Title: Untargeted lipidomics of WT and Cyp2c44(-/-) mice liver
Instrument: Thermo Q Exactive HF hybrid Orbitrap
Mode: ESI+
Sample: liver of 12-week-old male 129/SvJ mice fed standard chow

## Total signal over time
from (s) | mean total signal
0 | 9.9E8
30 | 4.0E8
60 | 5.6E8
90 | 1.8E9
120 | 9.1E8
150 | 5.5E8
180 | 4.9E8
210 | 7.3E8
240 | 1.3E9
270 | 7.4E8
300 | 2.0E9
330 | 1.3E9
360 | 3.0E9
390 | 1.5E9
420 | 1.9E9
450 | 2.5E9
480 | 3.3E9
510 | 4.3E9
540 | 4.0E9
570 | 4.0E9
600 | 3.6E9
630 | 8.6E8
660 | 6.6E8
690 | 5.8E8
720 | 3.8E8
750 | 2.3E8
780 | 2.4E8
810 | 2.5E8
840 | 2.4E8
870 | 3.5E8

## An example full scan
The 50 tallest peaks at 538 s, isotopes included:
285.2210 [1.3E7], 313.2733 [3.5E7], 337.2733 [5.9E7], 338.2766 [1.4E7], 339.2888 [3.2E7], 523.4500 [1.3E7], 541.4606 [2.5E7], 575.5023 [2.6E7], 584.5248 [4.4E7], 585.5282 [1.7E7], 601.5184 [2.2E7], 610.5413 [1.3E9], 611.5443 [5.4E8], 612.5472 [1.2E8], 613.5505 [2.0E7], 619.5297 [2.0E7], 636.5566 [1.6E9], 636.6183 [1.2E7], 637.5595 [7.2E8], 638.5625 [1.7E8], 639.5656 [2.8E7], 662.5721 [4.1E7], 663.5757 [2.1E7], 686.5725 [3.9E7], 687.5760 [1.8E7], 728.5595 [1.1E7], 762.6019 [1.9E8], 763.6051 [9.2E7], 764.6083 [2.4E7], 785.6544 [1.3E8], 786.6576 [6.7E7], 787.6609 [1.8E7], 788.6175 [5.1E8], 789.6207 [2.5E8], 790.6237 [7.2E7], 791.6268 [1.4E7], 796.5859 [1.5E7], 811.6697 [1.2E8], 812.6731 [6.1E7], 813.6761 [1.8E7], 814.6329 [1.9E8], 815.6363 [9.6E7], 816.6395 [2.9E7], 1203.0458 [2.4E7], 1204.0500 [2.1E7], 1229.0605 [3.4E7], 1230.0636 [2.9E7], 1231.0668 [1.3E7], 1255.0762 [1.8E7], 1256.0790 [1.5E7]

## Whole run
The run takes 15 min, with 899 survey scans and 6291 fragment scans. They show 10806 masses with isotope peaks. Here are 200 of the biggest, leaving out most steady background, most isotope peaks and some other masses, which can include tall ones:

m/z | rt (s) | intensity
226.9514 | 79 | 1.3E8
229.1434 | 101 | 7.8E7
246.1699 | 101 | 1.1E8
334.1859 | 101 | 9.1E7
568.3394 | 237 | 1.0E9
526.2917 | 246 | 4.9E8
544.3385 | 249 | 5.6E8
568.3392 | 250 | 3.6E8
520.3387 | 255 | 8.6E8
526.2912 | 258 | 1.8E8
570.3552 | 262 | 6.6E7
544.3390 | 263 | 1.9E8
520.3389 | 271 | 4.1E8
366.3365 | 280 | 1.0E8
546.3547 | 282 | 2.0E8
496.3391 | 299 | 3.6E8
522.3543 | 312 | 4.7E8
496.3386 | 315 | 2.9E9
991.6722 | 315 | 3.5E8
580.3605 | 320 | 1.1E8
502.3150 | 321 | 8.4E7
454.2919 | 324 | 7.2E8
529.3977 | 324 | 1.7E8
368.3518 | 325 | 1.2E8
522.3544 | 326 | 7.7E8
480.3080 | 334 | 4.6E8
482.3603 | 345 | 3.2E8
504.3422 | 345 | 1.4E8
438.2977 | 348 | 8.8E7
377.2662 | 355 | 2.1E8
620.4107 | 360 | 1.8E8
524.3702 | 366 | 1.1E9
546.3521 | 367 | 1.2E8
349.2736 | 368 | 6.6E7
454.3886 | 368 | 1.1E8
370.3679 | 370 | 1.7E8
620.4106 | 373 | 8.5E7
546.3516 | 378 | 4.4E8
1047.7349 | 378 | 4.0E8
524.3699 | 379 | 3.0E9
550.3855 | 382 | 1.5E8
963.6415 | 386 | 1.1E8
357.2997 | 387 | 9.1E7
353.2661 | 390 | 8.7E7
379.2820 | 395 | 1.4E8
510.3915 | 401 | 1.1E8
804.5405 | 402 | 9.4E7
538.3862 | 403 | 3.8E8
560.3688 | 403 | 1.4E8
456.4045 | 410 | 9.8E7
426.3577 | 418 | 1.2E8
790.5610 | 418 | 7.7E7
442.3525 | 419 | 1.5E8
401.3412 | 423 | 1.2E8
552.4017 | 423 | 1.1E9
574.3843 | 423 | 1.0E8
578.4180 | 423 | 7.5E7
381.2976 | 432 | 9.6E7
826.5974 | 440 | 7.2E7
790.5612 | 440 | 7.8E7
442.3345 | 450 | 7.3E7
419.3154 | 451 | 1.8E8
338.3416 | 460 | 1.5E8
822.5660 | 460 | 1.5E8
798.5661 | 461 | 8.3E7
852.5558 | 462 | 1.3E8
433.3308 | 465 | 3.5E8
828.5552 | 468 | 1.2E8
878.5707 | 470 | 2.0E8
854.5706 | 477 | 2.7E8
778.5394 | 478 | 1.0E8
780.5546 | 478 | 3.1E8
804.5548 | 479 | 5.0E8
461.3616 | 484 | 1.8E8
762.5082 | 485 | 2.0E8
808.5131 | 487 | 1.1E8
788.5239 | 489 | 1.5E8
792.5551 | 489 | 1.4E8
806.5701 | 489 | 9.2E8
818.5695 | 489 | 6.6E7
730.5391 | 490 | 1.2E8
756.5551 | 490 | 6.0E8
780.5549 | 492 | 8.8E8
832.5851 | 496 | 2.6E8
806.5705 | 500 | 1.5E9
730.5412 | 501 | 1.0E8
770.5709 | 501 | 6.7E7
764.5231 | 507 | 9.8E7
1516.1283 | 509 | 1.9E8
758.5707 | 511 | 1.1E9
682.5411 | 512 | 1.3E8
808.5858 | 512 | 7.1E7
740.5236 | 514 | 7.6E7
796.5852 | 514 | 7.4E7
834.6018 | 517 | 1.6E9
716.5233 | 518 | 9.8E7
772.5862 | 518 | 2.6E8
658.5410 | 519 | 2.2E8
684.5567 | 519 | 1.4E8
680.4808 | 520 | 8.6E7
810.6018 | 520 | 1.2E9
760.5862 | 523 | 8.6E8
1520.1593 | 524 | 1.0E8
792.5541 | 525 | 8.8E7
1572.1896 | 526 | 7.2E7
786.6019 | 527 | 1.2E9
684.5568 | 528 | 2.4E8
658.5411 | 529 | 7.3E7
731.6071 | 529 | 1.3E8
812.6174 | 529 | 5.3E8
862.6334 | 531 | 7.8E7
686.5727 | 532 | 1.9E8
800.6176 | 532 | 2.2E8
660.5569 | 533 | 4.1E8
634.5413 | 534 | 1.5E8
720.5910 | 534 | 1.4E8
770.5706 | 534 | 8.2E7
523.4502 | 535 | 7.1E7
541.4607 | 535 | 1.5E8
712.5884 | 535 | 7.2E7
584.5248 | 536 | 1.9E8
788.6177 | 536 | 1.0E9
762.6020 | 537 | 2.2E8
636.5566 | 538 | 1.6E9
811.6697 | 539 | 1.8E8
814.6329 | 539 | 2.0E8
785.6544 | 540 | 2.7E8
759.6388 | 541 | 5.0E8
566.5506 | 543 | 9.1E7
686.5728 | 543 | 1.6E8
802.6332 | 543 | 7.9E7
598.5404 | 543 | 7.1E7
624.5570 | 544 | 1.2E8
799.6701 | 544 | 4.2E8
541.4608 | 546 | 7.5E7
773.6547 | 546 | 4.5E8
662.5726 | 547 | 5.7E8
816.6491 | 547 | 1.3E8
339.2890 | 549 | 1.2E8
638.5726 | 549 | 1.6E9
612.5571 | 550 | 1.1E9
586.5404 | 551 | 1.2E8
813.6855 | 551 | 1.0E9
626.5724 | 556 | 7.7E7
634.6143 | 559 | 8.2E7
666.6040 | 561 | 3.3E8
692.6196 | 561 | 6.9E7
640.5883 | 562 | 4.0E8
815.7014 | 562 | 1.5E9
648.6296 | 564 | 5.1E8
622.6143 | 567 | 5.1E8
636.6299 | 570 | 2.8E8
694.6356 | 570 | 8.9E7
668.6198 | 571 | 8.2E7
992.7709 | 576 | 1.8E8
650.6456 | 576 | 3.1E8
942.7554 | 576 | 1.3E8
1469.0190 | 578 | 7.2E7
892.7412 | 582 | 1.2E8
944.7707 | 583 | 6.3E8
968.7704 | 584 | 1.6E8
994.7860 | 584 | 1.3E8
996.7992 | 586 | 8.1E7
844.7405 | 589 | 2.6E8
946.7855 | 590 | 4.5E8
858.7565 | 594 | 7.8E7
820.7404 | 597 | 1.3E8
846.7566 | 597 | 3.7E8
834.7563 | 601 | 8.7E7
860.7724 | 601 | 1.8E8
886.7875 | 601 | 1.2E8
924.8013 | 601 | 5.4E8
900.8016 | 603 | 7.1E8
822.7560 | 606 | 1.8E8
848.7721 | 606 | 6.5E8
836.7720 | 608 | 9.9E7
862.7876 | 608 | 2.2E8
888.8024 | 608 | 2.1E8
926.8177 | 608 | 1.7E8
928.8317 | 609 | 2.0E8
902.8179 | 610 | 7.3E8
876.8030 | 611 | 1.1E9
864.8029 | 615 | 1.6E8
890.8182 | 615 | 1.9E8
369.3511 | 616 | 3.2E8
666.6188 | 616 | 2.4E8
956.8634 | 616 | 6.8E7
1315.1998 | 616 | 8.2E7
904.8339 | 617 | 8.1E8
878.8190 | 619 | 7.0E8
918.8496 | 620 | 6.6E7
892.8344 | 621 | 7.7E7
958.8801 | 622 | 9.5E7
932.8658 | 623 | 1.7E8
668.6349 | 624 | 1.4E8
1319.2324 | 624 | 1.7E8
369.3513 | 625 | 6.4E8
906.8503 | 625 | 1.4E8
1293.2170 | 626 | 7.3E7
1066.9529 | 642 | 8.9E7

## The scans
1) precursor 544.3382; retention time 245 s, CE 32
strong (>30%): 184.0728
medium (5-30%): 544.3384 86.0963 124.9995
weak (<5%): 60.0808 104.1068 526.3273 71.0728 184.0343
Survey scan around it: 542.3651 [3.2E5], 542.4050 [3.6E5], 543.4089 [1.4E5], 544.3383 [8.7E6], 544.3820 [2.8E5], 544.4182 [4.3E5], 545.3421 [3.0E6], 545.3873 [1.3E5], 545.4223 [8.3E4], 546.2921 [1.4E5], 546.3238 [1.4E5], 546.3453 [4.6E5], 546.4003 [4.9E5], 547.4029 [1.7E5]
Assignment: [M+H]+ of LPC 20:4, C28H50NO7P (rule-based lipid annotation). Double-bond position and branching are not determined.
Peak assignments: 86.0963 C5H12N+ | 124.9995 C2H6O4P+ | 184.0728 C5H15NO4P+ | 544.3384 C28H51NO7P+ (precursor)

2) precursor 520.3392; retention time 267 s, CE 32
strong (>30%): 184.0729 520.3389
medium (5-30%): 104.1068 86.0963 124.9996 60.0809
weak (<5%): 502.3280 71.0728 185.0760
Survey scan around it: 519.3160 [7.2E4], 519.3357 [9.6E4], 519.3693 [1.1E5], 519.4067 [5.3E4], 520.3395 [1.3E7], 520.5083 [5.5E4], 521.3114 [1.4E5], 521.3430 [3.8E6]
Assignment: LPC 18:2, C26H50NO7P, [M+H]+; lysophosphatidylcholine by its class-specific fragments.
Peak assignments: 60.0809 C3H10N+ | 86.0963 C5H12N+ | 104.1068 C5H14NO+ | 124.9996 C2H6O4P+ | 184.0729 C5H15NO4P+ | 520.3389 C26H51NO7P+ (precursor)

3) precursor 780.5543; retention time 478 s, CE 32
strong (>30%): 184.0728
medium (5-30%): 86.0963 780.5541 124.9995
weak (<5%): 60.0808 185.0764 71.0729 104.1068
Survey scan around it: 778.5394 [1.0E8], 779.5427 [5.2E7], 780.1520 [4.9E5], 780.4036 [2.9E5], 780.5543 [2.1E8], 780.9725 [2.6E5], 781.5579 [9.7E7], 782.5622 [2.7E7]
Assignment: PC 36:5, C44H78NO8P, [M+H]+; phosphatidylcholine by its class-specific fragments.
Peak assignments: 60.0808 C3H10N+ | 86.0963 C5H12N+ | 124.9995 C2H6O4P+ | 184.0728 C5H15NO4P+ | 780.5541 C44H79NO8P+ (precursor)

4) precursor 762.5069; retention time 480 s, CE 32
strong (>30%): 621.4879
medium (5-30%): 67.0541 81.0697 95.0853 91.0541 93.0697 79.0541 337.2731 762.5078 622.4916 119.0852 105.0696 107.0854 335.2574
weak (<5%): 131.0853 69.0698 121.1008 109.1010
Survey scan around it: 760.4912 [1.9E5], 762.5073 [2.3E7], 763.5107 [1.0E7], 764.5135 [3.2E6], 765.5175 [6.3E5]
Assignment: [M+H]+ of PE 38:7, C43H72NO8P (rule-based lipid annotation). Sum composition; the individual chains are not resolved.
Peak assignments: 67.0541 C5H7+ | 69.0698 C5H9+ | 79.0541 C6H7+ | 81.0697 C6H9+ | 91.0541 C7H7+ | 93.0697 C7H9+ | 95.0853 C7H11+ | 105.0696 C8H9+ | 107.0854 C8H11+ | 109.1010 C8H13+ | 119.0852 C9H11+ | 131.0853 C10H11+ | 335.2574 C21H35O3+ | 337.2731 C21H37O3+ | 621.4879 C41H65O4+ | 762.5078 C43H73NO8P+ (precursor)

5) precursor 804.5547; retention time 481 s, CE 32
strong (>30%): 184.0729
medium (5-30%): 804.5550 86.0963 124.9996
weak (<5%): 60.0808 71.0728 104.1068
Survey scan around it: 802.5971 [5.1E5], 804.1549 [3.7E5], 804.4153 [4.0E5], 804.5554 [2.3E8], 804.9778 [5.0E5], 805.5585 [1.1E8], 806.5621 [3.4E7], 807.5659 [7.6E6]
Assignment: Fragments are those of a phosphatidylcholine. Mass fits PC 38:7, C46H78NO8P, as [M+H]+. Sum composition; the individual chains are not resolved.
Peak assignments: 86.0963 C5H12N+ | 124.9996 C2H6O4P+ | 184.0729 C5H15NO4P+ | 804.5550 C46H79NO8P+ (precursor)

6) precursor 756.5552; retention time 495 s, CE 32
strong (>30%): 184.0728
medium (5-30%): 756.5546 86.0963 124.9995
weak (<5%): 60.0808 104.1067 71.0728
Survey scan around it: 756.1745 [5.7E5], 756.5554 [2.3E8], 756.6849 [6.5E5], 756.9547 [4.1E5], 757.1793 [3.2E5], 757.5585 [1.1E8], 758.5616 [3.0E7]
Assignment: Fragments are those of a phosphatidylcholine. Mass fits PC 34:3, C42H78NO8P, as [M+H]+. Sum composition; the individual chains are not resolved.
Peak assignments: 86.0963 C5H12N+ | 124.9995 C2H6O4P+ | 184.0728 C5H15NO4P+ | 756.5546 C42H79NO8P+ (precursor)

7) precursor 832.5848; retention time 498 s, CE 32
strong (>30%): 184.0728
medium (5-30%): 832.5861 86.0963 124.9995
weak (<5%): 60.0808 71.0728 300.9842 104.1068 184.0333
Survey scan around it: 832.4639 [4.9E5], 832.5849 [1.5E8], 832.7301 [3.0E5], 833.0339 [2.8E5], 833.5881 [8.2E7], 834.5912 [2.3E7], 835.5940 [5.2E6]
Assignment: phosphatidylcholine; PC 40:7; C48H82NO8P; [M+H]+. Sum composition; the individual chains are not resolved.
Peak assignments: 60.0808 C3H10N+ | 86.0963 C5H12N+ | 124.9995 C2H6O4P+ | 184.0728 C5H15NO4P+ | 832.5861 C48H83NO8P+ (precursor)

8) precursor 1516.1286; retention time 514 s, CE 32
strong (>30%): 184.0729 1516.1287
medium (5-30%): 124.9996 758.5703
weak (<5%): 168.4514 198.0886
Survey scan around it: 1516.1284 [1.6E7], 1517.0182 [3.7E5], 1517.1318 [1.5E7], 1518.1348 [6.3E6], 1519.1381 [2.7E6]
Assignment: Probably PC 34:2, C42H80NO8P, as [2M+H]+. Another ion of the same compound would help confirm this.
Peak assignments: 124.9996 C2H6O4P+ | 184.0729 C5H15NO4P+ | 1516.1287 C84H161N2O16P2+ (precursor)

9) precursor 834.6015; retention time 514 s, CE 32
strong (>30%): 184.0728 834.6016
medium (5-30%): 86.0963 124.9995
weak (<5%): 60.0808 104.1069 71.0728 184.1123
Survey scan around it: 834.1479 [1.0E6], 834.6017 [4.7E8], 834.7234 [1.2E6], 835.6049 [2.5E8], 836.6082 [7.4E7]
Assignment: Level 3: PC 40:6 | C48H84NO8P | [M+H]+.
Peak assignments: 60.0808 C3H10N+ | 86.0963 C5H12N+ | 124.9995 C2H6O4P+ | 184.0728 C5H15NO4P+ | 834.6016 C48H85NO8P+ (precursor)

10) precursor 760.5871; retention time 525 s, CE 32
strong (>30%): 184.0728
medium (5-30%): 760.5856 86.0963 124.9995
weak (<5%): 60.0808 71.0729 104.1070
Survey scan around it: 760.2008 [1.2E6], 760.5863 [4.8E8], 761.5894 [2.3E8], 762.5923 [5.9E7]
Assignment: Level 3: PC 34:1 | C42H82NO8P | [M+H]+.
Peak assignments: 60.0808 C3H10N+ | 86.0963 C5H12N+ | 124.9995 C2H6O4P+ | 184.0728 C5H15NO4P+ | 760.5856 C42H83NO8P+ (precursor)

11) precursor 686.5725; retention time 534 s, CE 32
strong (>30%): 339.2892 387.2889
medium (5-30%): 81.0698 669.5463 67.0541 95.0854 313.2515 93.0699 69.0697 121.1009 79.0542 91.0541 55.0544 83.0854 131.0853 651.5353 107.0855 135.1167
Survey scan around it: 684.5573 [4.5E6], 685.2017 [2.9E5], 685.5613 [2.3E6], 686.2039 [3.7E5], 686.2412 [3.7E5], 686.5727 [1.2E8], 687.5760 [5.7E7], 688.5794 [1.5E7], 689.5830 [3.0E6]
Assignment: Fragments are those of a diacylglycerol. Mass fits DG 18:1_22:5, C43H72O5, as [M+NH4]+.
Peak assignments: 55.0544 C4H7+ | 67.0541 C5H7+ | 69.0697 C5H9+ | 79.0542 C6H7+ | 81.0698 C6H9+ | 83.0854 C6H11+ | 91.0541 C7H7+ | 93.0699 C7H9+ | 95.0854 C7H11+ | 107.0855 C8H11+ | 131.0853 C10H11+ | 135.1167 C10H15+ | 313.2515 C22H33O+ | 339.2892 C21H39O3+ | 387.2889 C25H39O3+ | 651.5353 C43H71O4+ | 669.5463 C43H73O5+

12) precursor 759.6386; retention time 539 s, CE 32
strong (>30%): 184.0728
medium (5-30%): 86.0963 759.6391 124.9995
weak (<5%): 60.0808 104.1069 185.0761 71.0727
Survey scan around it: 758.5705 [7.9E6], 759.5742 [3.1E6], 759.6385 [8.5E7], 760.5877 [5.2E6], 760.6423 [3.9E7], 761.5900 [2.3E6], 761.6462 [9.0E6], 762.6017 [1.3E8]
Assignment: [M+H]+ of SM 38:1;O2, C43H87N2O6P (rule-based lipid annotation). Only the total of carbons and double bonds is known.
Peak assignments: 86.0963 C5H12N+ | 124.9995 C2H6O4P+ | 184.0728 C5H15NO4P+ | 759.6391 C43H88N2O6P+ (precursor)

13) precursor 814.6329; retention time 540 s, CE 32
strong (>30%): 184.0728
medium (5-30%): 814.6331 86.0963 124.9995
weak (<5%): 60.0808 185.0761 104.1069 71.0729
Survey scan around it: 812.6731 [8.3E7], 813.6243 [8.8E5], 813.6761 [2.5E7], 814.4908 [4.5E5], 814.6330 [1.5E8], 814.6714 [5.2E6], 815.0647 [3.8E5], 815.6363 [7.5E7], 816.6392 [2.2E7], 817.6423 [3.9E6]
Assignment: Lipid: PC 38:2 (C46H88NO8P, [M+H]+). Only the total of carbons and double bonds is known.
Peak assignments: 86.0963 C5H12N+ | 124.9995 C2H6O4P+ | 184.0728 C5H15NO4P+ | 814.6331 C46H89NO8P+ (precursor)

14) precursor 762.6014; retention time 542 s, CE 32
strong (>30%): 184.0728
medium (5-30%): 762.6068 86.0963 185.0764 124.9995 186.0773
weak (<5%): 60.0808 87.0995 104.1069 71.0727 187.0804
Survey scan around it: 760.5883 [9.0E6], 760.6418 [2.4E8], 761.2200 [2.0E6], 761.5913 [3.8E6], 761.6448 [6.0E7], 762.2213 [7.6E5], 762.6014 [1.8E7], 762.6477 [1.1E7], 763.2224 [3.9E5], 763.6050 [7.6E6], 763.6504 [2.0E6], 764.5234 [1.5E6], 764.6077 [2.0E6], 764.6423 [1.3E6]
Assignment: [M+H]+ of PC 34:0, C42H84NO8P (rule-based lipid annotation).
Peak assignments: 60.0808 C3H10N+ | 86.0963 C5H12N+ | 124.9995 C2H6O4P+ | 184.0728 C5H15NO4P+ | 762.6068 C42H85NO8P+ (precursor)

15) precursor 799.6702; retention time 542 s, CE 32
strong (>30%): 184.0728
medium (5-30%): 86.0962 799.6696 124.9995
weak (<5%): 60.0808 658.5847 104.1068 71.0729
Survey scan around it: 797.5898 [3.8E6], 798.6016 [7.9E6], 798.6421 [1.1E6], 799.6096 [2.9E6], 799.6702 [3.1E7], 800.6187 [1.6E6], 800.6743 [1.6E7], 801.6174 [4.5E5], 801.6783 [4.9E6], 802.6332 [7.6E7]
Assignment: SM 41:2;O2, C46H91N2O6P, [M+H]+; sphingomyelin by its class-specific fragments.
Peak assignments: 86.0962 C5H12N+ | 124.9995 C2H6O4P+ | 184.0728 C5H15NO4P+ | 799.6696 C46H92N2O6P+ (precursor)

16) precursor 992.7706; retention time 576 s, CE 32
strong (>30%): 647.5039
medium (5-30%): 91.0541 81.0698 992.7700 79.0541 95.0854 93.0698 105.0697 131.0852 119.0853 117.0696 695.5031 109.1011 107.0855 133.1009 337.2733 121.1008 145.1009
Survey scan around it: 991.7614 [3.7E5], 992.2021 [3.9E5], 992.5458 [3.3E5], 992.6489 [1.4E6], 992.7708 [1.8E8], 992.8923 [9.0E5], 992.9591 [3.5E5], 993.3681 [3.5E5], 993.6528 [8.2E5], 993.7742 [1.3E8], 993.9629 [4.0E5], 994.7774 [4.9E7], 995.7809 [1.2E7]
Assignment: triacylglycerol; TG 62:14; C65H98O6; [M+NH4]+.
Peak assignments: 79.0541 C6H7+ | 81.0698 C6H9+ | 91.0541 C7H7+ | 93.0698 C7H9+ | 95.0854 C7H11+ | 105.0697 C8H9+ | 107.0855 C8H11+ | 109.1011 C8H13+ | 117.0696 C9H9+ | 119.0853 C9H11+ | 131.0852 C10H11+ | 133.1009 C10H13+ | 145.1009 C11H13+ | 337.2733 C21H37O3+ | 647.5039 C43H67O4+ | 695.5031 C47H67O4+ | 992.7700 C65H102NO6+ (precursor)

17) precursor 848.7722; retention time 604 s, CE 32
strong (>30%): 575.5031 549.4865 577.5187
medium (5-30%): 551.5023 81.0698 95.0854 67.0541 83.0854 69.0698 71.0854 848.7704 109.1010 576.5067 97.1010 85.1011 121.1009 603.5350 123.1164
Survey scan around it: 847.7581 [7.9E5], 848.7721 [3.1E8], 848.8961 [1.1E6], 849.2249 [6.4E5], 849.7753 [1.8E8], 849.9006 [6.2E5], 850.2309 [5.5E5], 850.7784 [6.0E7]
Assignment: Level 3: TG 50:2 | C53H98O6 | [M+NH4]+.
Peak assignments: 67.0541 C5H7+ | 69.0698 C5H9+ | 71.0854 C5H11+ | 81.0698 C6H9+ | 83.0854 C6H11+ | 85.1011 C6H13+ | 95.0854 C7H11+ | 97.1010 C7H13+ | 109.1010 C8H13+ | 549.4865 C35H65O4+ | 551.5023 C35H67O4+ | 575.5031 C37H67O4+ | 577.5187 C37H69O4+ | 603.5350 C39H71O4+ | 848.7704 C53H102NO6+ (precursor)

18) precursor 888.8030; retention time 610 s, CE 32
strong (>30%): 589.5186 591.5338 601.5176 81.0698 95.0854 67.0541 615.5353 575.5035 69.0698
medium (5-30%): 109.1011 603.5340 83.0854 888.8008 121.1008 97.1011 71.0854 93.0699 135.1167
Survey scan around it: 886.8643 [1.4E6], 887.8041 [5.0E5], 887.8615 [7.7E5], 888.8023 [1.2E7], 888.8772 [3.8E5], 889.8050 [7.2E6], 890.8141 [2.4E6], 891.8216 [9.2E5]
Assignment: [M+NH4]+ of TG 53:3, C56H102O6 (rule-based lipid annotation). Only the total of carbons and double bonds is known.
Peak assignments: 67.0541 C5H7+ | 69.0698 C5H9+ | 71.0854 C5H11+ | 81.0698 C6H9+ | 83.0854 C6H11+ | 93.0699 C7H9+ | 95.0854 C7H11+ | 97.1011 C7H13+ | 109.1011 C8H13+ | 135.1167 C10H15+ | 575.5035 C37H67O4+ | 589.5186 C38H69O4+ | 591.5338 C38H71O4+ | 601.5176 C39H69O4+ | 603.5340 C39H71O4+ | 615.5353 C40H71O4+ | 888.8008 C56H106NO6+ (precursor)

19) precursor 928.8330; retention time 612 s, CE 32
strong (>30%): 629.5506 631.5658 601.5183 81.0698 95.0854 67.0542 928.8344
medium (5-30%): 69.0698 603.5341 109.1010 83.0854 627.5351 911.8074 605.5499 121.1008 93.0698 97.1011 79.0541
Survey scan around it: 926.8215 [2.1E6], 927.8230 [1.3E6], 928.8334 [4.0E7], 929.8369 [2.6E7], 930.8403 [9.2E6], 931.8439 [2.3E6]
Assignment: Level 3: TG 56:4 | C59H106O6 | [M+NH4]+. Sum composition; the individual chains are not resolved.
Peak assignments: 67.0542 C5H7+ | 69.0698 C5H9+ | 79.0541 C6H7+ | 81.0698 C6H9+ | 83.0854 C6H11+ | 93.0698 C7H9+ | 95.0854 C7H11+ | 97.1011 C7H13+ | 109.1010 C8H13+ | 601.5183 C39H69O4+ | 603.5341 C39H71O4+ | 605.5499 C39H73O4+ | 627.5351 C41H71O4+ | 629.5506 C41H73O4+ | 631.5658 C41H75O4+ | 911.8074 C59H107O6+ | 928.8344 C59H110NO6+ (precursor)

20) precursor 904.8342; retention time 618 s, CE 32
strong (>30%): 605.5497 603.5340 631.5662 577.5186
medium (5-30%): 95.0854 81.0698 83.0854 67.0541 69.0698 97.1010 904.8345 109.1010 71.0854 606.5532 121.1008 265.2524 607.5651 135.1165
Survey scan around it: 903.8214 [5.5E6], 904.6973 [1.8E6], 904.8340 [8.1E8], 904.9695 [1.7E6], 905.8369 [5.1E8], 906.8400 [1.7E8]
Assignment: triacylglycerol; TG 54:2; C57H106O6; [M+NH4]+.
Peak assignments: 67.0541 C5H7+ | 69.0698 C5H9+ | 71.0854 C5H11+ | 81.0698 C6H9+ | 83.0854 C6H11+ | 95.0854 C7H11+ | 97.1010 C7H13+ | 109.1010 C8H13+ | 135.1165 C10H15+ | 265.2524 C18H33O+ | 577.5186 C37H69O4+ | 603.5340 C39H71O4+ | 605.5497 C39H73O4+ | 607.5651 C39H75O4+ | 631.5662 C41H75O4+ | 904.8345 C57H110NO6+ (precursor)

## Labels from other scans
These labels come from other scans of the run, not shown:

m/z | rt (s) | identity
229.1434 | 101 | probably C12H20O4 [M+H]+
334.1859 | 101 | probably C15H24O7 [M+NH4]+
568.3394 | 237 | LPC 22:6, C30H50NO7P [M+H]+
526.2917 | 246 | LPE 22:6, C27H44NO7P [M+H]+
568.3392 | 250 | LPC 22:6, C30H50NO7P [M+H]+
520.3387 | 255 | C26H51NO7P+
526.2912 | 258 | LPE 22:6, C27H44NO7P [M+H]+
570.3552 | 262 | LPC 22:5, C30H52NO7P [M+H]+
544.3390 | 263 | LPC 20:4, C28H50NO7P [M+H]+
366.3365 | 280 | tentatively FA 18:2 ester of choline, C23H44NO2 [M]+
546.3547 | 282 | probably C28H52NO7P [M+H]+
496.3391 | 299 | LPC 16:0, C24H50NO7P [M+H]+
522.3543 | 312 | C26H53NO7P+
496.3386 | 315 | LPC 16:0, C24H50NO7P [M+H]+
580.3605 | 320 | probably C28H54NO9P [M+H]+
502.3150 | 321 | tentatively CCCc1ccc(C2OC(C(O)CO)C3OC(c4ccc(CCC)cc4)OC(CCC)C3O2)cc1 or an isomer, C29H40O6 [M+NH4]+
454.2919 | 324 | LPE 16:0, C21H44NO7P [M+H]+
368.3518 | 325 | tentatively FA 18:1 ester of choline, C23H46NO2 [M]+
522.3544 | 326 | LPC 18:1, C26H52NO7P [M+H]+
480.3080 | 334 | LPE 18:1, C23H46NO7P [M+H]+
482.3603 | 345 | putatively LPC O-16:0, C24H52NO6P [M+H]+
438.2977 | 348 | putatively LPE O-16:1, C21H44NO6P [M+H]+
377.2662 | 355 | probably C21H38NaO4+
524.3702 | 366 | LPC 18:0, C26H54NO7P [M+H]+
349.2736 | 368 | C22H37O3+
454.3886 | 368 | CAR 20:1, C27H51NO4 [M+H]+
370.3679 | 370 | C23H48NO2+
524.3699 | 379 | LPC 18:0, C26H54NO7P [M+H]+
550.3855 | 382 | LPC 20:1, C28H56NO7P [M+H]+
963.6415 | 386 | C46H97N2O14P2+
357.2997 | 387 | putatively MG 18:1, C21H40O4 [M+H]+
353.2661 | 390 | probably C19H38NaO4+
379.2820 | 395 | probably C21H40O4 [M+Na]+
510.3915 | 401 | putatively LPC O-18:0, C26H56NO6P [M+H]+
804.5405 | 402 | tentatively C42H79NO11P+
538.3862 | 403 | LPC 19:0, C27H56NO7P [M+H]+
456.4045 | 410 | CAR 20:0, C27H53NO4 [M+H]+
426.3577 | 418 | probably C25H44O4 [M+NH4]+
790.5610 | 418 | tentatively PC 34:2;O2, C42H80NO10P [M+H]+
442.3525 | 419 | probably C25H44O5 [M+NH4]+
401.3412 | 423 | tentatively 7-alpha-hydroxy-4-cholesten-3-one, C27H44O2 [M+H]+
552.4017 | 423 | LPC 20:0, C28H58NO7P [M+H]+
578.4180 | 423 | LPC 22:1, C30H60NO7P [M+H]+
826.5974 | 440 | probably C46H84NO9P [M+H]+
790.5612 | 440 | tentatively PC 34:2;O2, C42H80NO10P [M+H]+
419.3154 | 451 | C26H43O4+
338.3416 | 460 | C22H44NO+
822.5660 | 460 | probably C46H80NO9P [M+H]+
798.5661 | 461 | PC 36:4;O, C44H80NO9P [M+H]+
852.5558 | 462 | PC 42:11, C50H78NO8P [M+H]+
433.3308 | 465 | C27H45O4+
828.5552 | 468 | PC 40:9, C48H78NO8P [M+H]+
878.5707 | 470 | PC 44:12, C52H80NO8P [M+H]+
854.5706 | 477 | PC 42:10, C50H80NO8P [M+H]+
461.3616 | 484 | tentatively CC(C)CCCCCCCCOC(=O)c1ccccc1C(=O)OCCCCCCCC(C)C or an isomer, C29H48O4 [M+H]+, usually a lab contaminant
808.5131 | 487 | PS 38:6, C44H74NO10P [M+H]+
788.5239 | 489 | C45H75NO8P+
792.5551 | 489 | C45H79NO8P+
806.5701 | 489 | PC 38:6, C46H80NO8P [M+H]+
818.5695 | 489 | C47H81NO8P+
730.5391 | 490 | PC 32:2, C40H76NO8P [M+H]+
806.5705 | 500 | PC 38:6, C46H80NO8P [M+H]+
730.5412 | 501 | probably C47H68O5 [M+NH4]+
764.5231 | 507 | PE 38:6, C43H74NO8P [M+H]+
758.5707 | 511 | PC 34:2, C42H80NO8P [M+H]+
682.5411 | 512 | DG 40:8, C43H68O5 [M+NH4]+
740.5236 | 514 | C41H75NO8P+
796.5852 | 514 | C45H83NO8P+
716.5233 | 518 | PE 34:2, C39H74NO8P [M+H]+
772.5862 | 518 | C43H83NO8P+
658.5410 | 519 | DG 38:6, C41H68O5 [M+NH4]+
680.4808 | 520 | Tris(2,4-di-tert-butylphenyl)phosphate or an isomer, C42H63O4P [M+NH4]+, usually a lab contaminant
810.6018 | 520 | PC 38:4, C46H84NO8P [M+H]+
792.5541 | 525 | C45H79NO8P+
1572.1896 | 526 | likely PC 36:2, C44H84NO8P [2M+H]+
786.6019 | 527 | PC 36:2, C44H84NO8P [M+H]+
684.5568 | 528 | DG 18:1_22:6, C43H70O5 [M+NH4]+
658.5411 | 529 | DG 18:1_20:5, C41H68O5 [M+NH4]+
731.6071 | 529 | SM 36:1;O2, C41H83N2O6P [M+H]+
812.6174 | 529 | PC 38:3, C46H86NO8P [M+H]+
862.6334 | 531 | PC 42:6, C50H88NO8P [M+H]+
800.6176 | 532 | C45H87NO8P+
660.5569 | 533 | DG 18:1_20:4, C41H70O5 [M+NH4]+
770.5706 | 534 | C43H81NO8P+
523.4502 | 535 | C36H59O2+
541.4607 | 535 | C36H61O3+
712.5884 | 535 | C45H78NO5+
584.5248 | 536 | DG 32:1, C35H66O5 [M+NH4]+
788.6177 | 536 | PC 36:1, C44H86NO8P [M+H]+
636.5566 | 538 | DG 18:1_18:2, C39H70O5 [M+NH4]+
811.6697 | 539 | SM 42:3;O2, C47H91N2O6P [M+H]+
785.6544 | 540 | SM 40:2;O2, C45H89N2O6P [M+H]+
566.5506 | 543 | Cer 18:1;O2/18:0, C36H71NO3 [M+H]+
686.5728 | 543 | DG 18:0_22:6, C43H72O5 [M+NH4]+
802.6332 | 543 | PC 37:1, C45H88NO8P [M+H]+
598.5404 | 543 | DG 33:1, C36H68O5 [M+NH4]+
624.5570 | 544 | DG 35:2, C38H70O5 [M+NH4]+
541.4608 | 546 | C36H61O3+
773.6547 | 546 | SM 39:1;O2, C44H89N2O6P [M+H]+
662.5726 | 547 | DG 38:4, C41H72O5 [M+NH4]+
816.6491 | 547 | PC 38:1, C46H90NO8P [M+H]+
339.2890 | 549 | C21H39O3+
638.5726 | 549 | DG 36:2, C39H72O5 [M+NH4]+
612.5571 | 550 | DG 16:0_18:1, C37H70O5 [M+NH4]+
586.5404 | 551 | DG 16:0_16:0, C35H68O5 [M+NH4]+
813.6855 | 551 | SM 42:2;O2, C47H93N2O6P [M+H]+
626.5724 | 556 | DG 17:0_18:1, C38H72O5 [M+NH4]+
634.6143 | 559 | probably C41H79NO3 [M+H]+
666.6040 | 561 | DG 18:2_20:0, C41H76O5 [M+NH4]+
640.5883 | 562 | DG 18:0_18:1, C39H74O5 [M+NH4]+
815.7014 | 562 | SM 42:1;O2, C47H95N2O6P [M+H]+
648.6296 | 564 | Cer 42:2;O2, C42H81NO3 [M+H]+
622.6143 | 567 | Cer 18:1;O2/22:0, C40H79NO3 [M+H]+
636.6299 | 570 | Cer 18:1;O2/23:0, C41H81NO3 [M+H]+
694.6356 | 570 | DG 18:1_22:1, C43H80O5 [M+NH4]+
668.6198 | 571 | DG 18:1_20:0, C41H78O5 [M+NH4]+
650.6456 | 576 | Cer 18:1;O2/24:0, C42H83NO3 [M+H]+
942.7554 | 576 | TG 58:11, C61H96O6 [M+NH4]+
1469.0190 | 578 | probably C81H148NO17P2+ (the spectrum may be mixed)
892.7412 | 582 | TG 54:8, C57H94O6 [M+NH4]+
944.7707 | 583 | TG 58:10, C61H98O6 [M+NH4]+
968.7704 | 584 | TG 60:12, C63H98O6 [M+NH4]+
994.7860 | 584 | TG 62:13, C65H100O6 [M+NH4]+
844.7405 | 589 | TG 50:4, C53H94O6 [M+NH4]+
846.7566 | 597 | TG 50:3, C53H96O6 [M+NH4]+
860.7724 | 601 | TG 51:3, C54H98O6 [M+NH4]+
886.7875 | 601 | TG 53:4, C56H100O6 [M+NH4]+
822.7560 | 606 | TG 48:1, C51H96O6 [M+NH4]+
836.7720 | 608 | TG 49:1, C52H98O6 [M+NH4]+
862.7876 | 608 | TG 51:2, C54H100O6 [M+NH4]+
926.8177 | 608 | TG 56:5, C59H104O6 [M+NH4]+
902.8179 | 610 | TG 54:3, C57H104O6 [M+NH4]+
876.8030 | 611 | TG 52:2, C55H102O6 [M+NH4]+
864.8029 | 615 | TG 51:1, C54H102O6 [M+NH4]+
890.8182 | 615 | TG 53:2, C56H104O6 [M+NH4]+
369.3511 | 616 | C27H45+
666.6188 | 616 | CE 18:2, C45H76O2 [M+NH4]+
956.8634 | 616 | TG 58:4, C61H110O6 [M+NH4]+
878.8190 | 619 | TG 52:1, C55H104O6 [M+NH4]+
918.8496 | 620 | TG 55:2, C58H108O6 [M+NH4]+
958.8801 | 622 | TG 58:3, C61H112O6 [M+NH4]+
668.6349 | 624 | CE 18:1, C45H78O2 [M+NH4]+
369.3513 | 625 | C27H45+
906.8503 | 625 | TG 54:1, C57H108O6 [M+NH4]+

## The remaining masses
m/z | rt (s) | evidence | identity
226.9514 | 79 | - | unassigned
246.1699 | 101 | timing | probably [M+NH4]+ of the molecule that gives 229.1434 (C12H20O4)
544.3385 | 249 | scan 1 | LPC 20:4, C28H50NO7P [M+H]+
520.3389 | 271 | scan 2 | LPC 18:2, C26H50NO7P [M+H]+
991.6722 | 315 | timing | probably [2M+H]+ of the molecule that gives 496.3386 (LPC 16:0)
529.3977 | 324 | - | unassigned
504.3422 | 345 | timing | probably [M+Na]+ of the molecule that gives 482.3603 (putatively LPC O-16:0)
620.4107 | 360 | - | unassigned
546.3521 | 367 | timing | probably [M+Na]+ of the molecule that gives 524.3702 (LPC 18:0)
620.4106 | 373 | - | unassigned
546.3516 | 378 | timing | probably [M+Na]+ of the molecule that gives 524.3699 (LPC 18:0)
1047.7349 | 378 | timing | probably [2M+H]+ of the molecule that gives 524.3699 (LPC 18:0)
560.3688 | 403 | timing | probably [M+Na]+ of the molecule that gives 538.3862 (LPC 19:0)
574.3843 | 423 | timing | probably [M+Na]+ of the molecule that gives 552.4017 (LPC 20:0)
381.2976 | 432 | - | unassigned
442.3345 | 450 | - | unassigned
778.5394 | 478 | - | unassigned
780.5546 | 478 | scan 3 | PC 36:5, C44H78NO8P [M+H]+
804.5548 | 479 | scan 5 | PC 38:7, C46H78NO8P [M+H]+
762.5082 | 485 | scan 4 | PE 38:7, C43H72NO8P [M+H]+
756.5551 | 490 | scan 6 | PC 34:3, C42H78NO8P [M+H]+
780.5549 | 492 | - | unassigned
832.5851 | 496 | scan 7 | PC 40:7, C48H82NO8P [M+H]+
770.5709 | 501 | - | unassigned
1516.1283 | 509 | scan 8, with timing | probably [2M+H]+ of the molecule that gives 758.5707 (PC 34:2)
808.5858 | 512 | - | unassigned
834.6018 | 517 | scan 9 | PC 40:6, C48H84NO8P [M+H]+
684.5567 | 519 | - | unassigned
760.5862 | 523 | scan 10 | PC 34:1, C42H82NO8P [M+H]+
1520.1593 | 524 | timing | probably [2M+H]+ of the molecule that gives 760.5862 (PC 34:1)
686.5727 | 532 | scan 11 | DG 18:1_22:5, C43H72O5 [M+NH4]+
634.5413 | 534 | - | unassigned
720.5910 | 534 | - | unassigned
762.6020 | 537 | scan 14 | PC 34:0, C42H84NO8P [M+H]+
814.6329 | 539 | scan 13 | PC 38:2, C46H88NO8P [M+H]+
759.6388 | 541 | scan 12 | SM 38:1;O2, C43H87N2O6P [M+H]+
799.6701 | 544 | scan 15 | SM 41:2;O2, C46H91N2O6P [M+H]+
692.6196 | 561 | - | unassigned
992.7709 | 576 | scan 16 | TG 62:14, C65H98O6 [M+NH4]+
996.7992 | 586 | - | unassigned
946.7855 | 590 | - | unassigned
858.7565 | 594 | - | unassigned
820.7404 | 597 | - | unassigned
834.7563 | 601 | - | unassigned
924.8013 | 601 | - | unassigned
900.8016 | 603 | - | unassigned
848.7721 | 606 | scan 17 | TG 50:2, C53H98O6 [M+NH4]+
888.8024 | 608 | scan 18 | TG 53:3, C56H102O6 [M+NH4]+
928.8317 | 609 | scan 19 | TG 56:4, C59H106O6 [M+NH4]+
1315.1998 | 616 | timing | probably [2M+NH4]+ of the molecule that gives 666.6188 (CE 18:2)
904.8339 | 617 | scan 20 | TG 54:2, C57H106O6 [M+NH4]+
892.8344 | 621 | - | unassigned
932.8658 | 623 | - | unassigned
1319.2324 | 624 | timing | probably [2M+NH4]+ of the molecule that gives 668.6349 (CE 18:1)
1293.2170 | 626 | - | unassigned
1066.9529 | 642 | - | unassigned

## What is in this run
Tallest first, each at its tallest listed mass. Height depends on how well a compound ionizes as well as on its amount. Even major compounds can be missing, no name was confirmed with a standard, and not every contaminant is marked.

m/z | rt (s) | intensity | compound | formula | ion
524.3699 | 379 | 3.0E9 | LPC 18:0 | C26H54NO7P | [M+H]+
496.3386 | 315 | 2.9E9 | LPC 16:0 | C24H50NO7P | [M+H]+
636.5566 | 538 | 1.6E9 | DG 18:1_18:2 | C39H70O5 | [M+NH4]+
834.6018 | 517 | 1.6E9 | PC 40:6 | C48H84NO8P | [M+H]+
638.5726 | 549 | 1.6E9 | DG 36:2 | C39H72O5 | [M+NH4]+
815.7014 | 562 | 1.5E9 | SM 42:1;O2 | C47H95N2O6P | [M+H]+
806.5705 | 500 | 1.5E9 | PC 38:6 | C46H80NO8P | [M+H]+
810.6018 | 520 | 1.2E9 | PC 38:4 | C46H84NO8P | [M+H]+
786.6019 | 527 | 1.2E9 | PC 36:2 | C44H84NO8P | [M+H]+
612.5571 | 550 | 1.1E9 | DG 16:0_18:1 | C37H70O5 | [M+NH4]+
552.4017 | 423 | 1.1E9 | LPC 20:0 | C28H58NO7P | [M+H]+
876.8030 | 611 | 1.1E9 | TG 52:2 | C55H102O6 | [M+NH4]+
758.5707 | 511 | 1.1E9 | PC 34:2 | C42H80NO8P | [M+H]+
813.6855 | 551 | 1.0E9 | SM 42:2;O2 | C47H93N2O6P | [M+H]+
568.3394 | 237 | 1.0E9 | LPC 22:6 | C30H50NO7P | [M+H]+
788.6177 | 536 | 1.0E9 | PC 36:1 | C44H86NO8P | [M+H]+
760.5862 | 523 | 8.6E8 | PC 34:1 | C42H82NO8P | [M+H]+
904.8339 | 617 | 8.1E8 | TG 54:2 | C57H106O6 | [M+NH4]+
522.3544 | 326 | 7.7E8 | LPC 18:1 | C26H52NO7P | [M+H]+
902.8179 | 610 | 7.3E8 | TG 54:3 | C57H104O6 | [M+NH4]+
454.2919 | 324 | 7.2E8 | LPE 16:0 | C21H44NO7P | [M+H]+
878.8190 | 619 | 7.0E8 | TG 52:1 | C55H104O6 | [M+NH4]+
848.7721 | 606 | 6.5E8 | TG 50:2 | C53H98O6 | [M+NH4]+
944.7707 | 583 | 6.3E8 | TG 58:10 | C61H98O6 | [M+NH4]+
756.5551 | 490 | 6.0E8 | PC 34:3 | C42H78NO8P | [M+H]+
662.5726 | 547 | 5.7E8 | DG 38:4 | C41H72O5 | [M+NH4]+
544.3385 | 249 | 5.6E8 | LPC 20:4 | C28H50NO7P | [M+H]+
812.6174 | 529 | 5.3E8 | PC 38:3 | C46H86NO8P | [M+H]+
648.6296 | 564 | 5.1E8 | Cer 42:2;O2 | C42H81NO3 | [M+H]+
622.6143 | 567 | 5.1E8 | Cer 18:1;O2/22:0 | C40H79NO3 | [M+H]+
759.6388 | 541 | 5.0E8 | SM 38:1;O2 | C43H87N2O6P | [M+H]+
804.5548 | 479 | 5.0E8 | PC 38:7 | C46H78NO8P | [M+H]+
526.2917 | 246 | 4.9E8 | LPE 22:6 | C27H44NO7P | [M+H]+
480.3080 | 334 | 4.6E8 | LPE 18:1 | C23H46NO7P | [M+H]+
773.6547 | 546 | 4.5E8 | SM 39:1;O2 | C44H89N2O6P | [M+H]+
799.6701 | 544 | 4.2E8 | SM 41:2;O2 | C46H91N2O6P | [M+H]+
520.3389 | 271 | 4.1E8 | LPC 18:2 | C26H50NO7P | [M+H]+
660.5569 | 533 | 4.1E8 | DG 18:1_20:4 | C41H70O5 | [M+NH4]+
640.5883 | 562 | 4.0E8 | DG 18:0_18:1 | C39H74O5 | [M+NH4]+
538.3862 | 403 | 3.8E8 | LPC 19:0 | C27H56NO7P | [M+H]+
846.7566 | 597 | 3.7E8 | TG 50:3 | C53H96O6 | [M+NH4]+
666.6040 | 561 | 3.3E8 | DG 18:2_20:0 | C41H76O5 | [M+NH4]+
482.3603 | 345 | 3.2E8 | putatively LPC O-16:0 | C24H52NO6P | [M+H]+
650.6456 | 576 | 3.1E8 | Cer 18:1;O2/24:0 | C42H83NO3 | [M+H]+
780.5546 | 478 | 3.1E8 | PC 36:5 | C44H78NO8P | [M+H]+
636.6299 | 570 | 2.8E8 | Cer 18:1;O2/23:0 | C41H81NO3 | [M+H]+
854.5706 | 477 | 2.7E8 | PC 42:10 | C50H80NO8P | [M+H]+
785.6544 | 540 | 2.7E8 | SM 40:2;O2 | C45H89N2O6P | [M+H]+
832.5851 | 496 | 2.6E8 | PC 40:7 | C48H82NO8P | [M+H]+
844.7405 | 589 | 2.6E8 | TG 50:4 | C53H94O6 | [M+NH4]+
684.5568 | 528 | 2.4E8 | DG 18:1_22:6 | C43H70O5 | [M+NH4]+
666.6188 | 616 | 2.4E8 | CE 18:2 | C45H76O2 | [M+NH4]+
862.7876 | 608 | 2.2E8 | TG 51:2 | C54H100O6 | [M+NH4]+
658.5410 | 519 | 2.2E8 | DG 38:6 | C41H68O5 | [M+NH4]+
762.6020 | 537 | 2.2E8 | PC 34:0 | C42H84NO8P | [M+H]+
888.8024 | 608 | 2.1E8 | TG 53:3 | C56H102O6 | [M+NH4]+
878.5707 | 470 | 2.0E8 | PC 44:12 | C52H80NO8P | [M+H]+
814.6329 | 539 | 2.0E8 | PC 38:2 | C46H88NO8P | [M+H]+
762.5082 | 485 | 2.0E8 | PE 38:7 | C43H72NO8P | [M+H]+
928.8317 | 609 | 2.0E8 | TG 56:4 | C59H106O6 | [M+NH4]+
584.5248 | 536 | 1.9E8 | DG 32:1 | C35H66O5 | [M+NH4]+
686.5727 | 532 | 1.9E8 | DG 18:1_22:5 | C43H72O5 | [M+NH4]+
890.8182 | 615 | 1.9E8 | TG 53:2 | C56H104O6 | [M+NH4]+
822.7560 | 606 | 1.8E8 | TG 48:1 | C51H96O6 | [M+NH4]+
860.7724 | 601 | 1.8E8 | TG 51:3 | C54H98O6 | [M+NH4]+
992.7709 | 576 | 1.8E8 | TG 62:14 | C65H98O6 | [M+NH4]+
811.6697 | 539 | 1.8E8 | SM 42:3;O2 | C47H91N2O6P | [M+H]+
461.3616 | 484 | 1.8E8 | tentatively CC(C)CCCCCCCCOC(=O)c1ccccc1C(=O)OCCCCCCCC(C)C or an isomer, usually a lab contaminant | C29H48O4 | [M+H]+
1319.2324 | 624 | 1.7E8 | CE 18:1 | C45H78O2 | probably [2M+NH4]+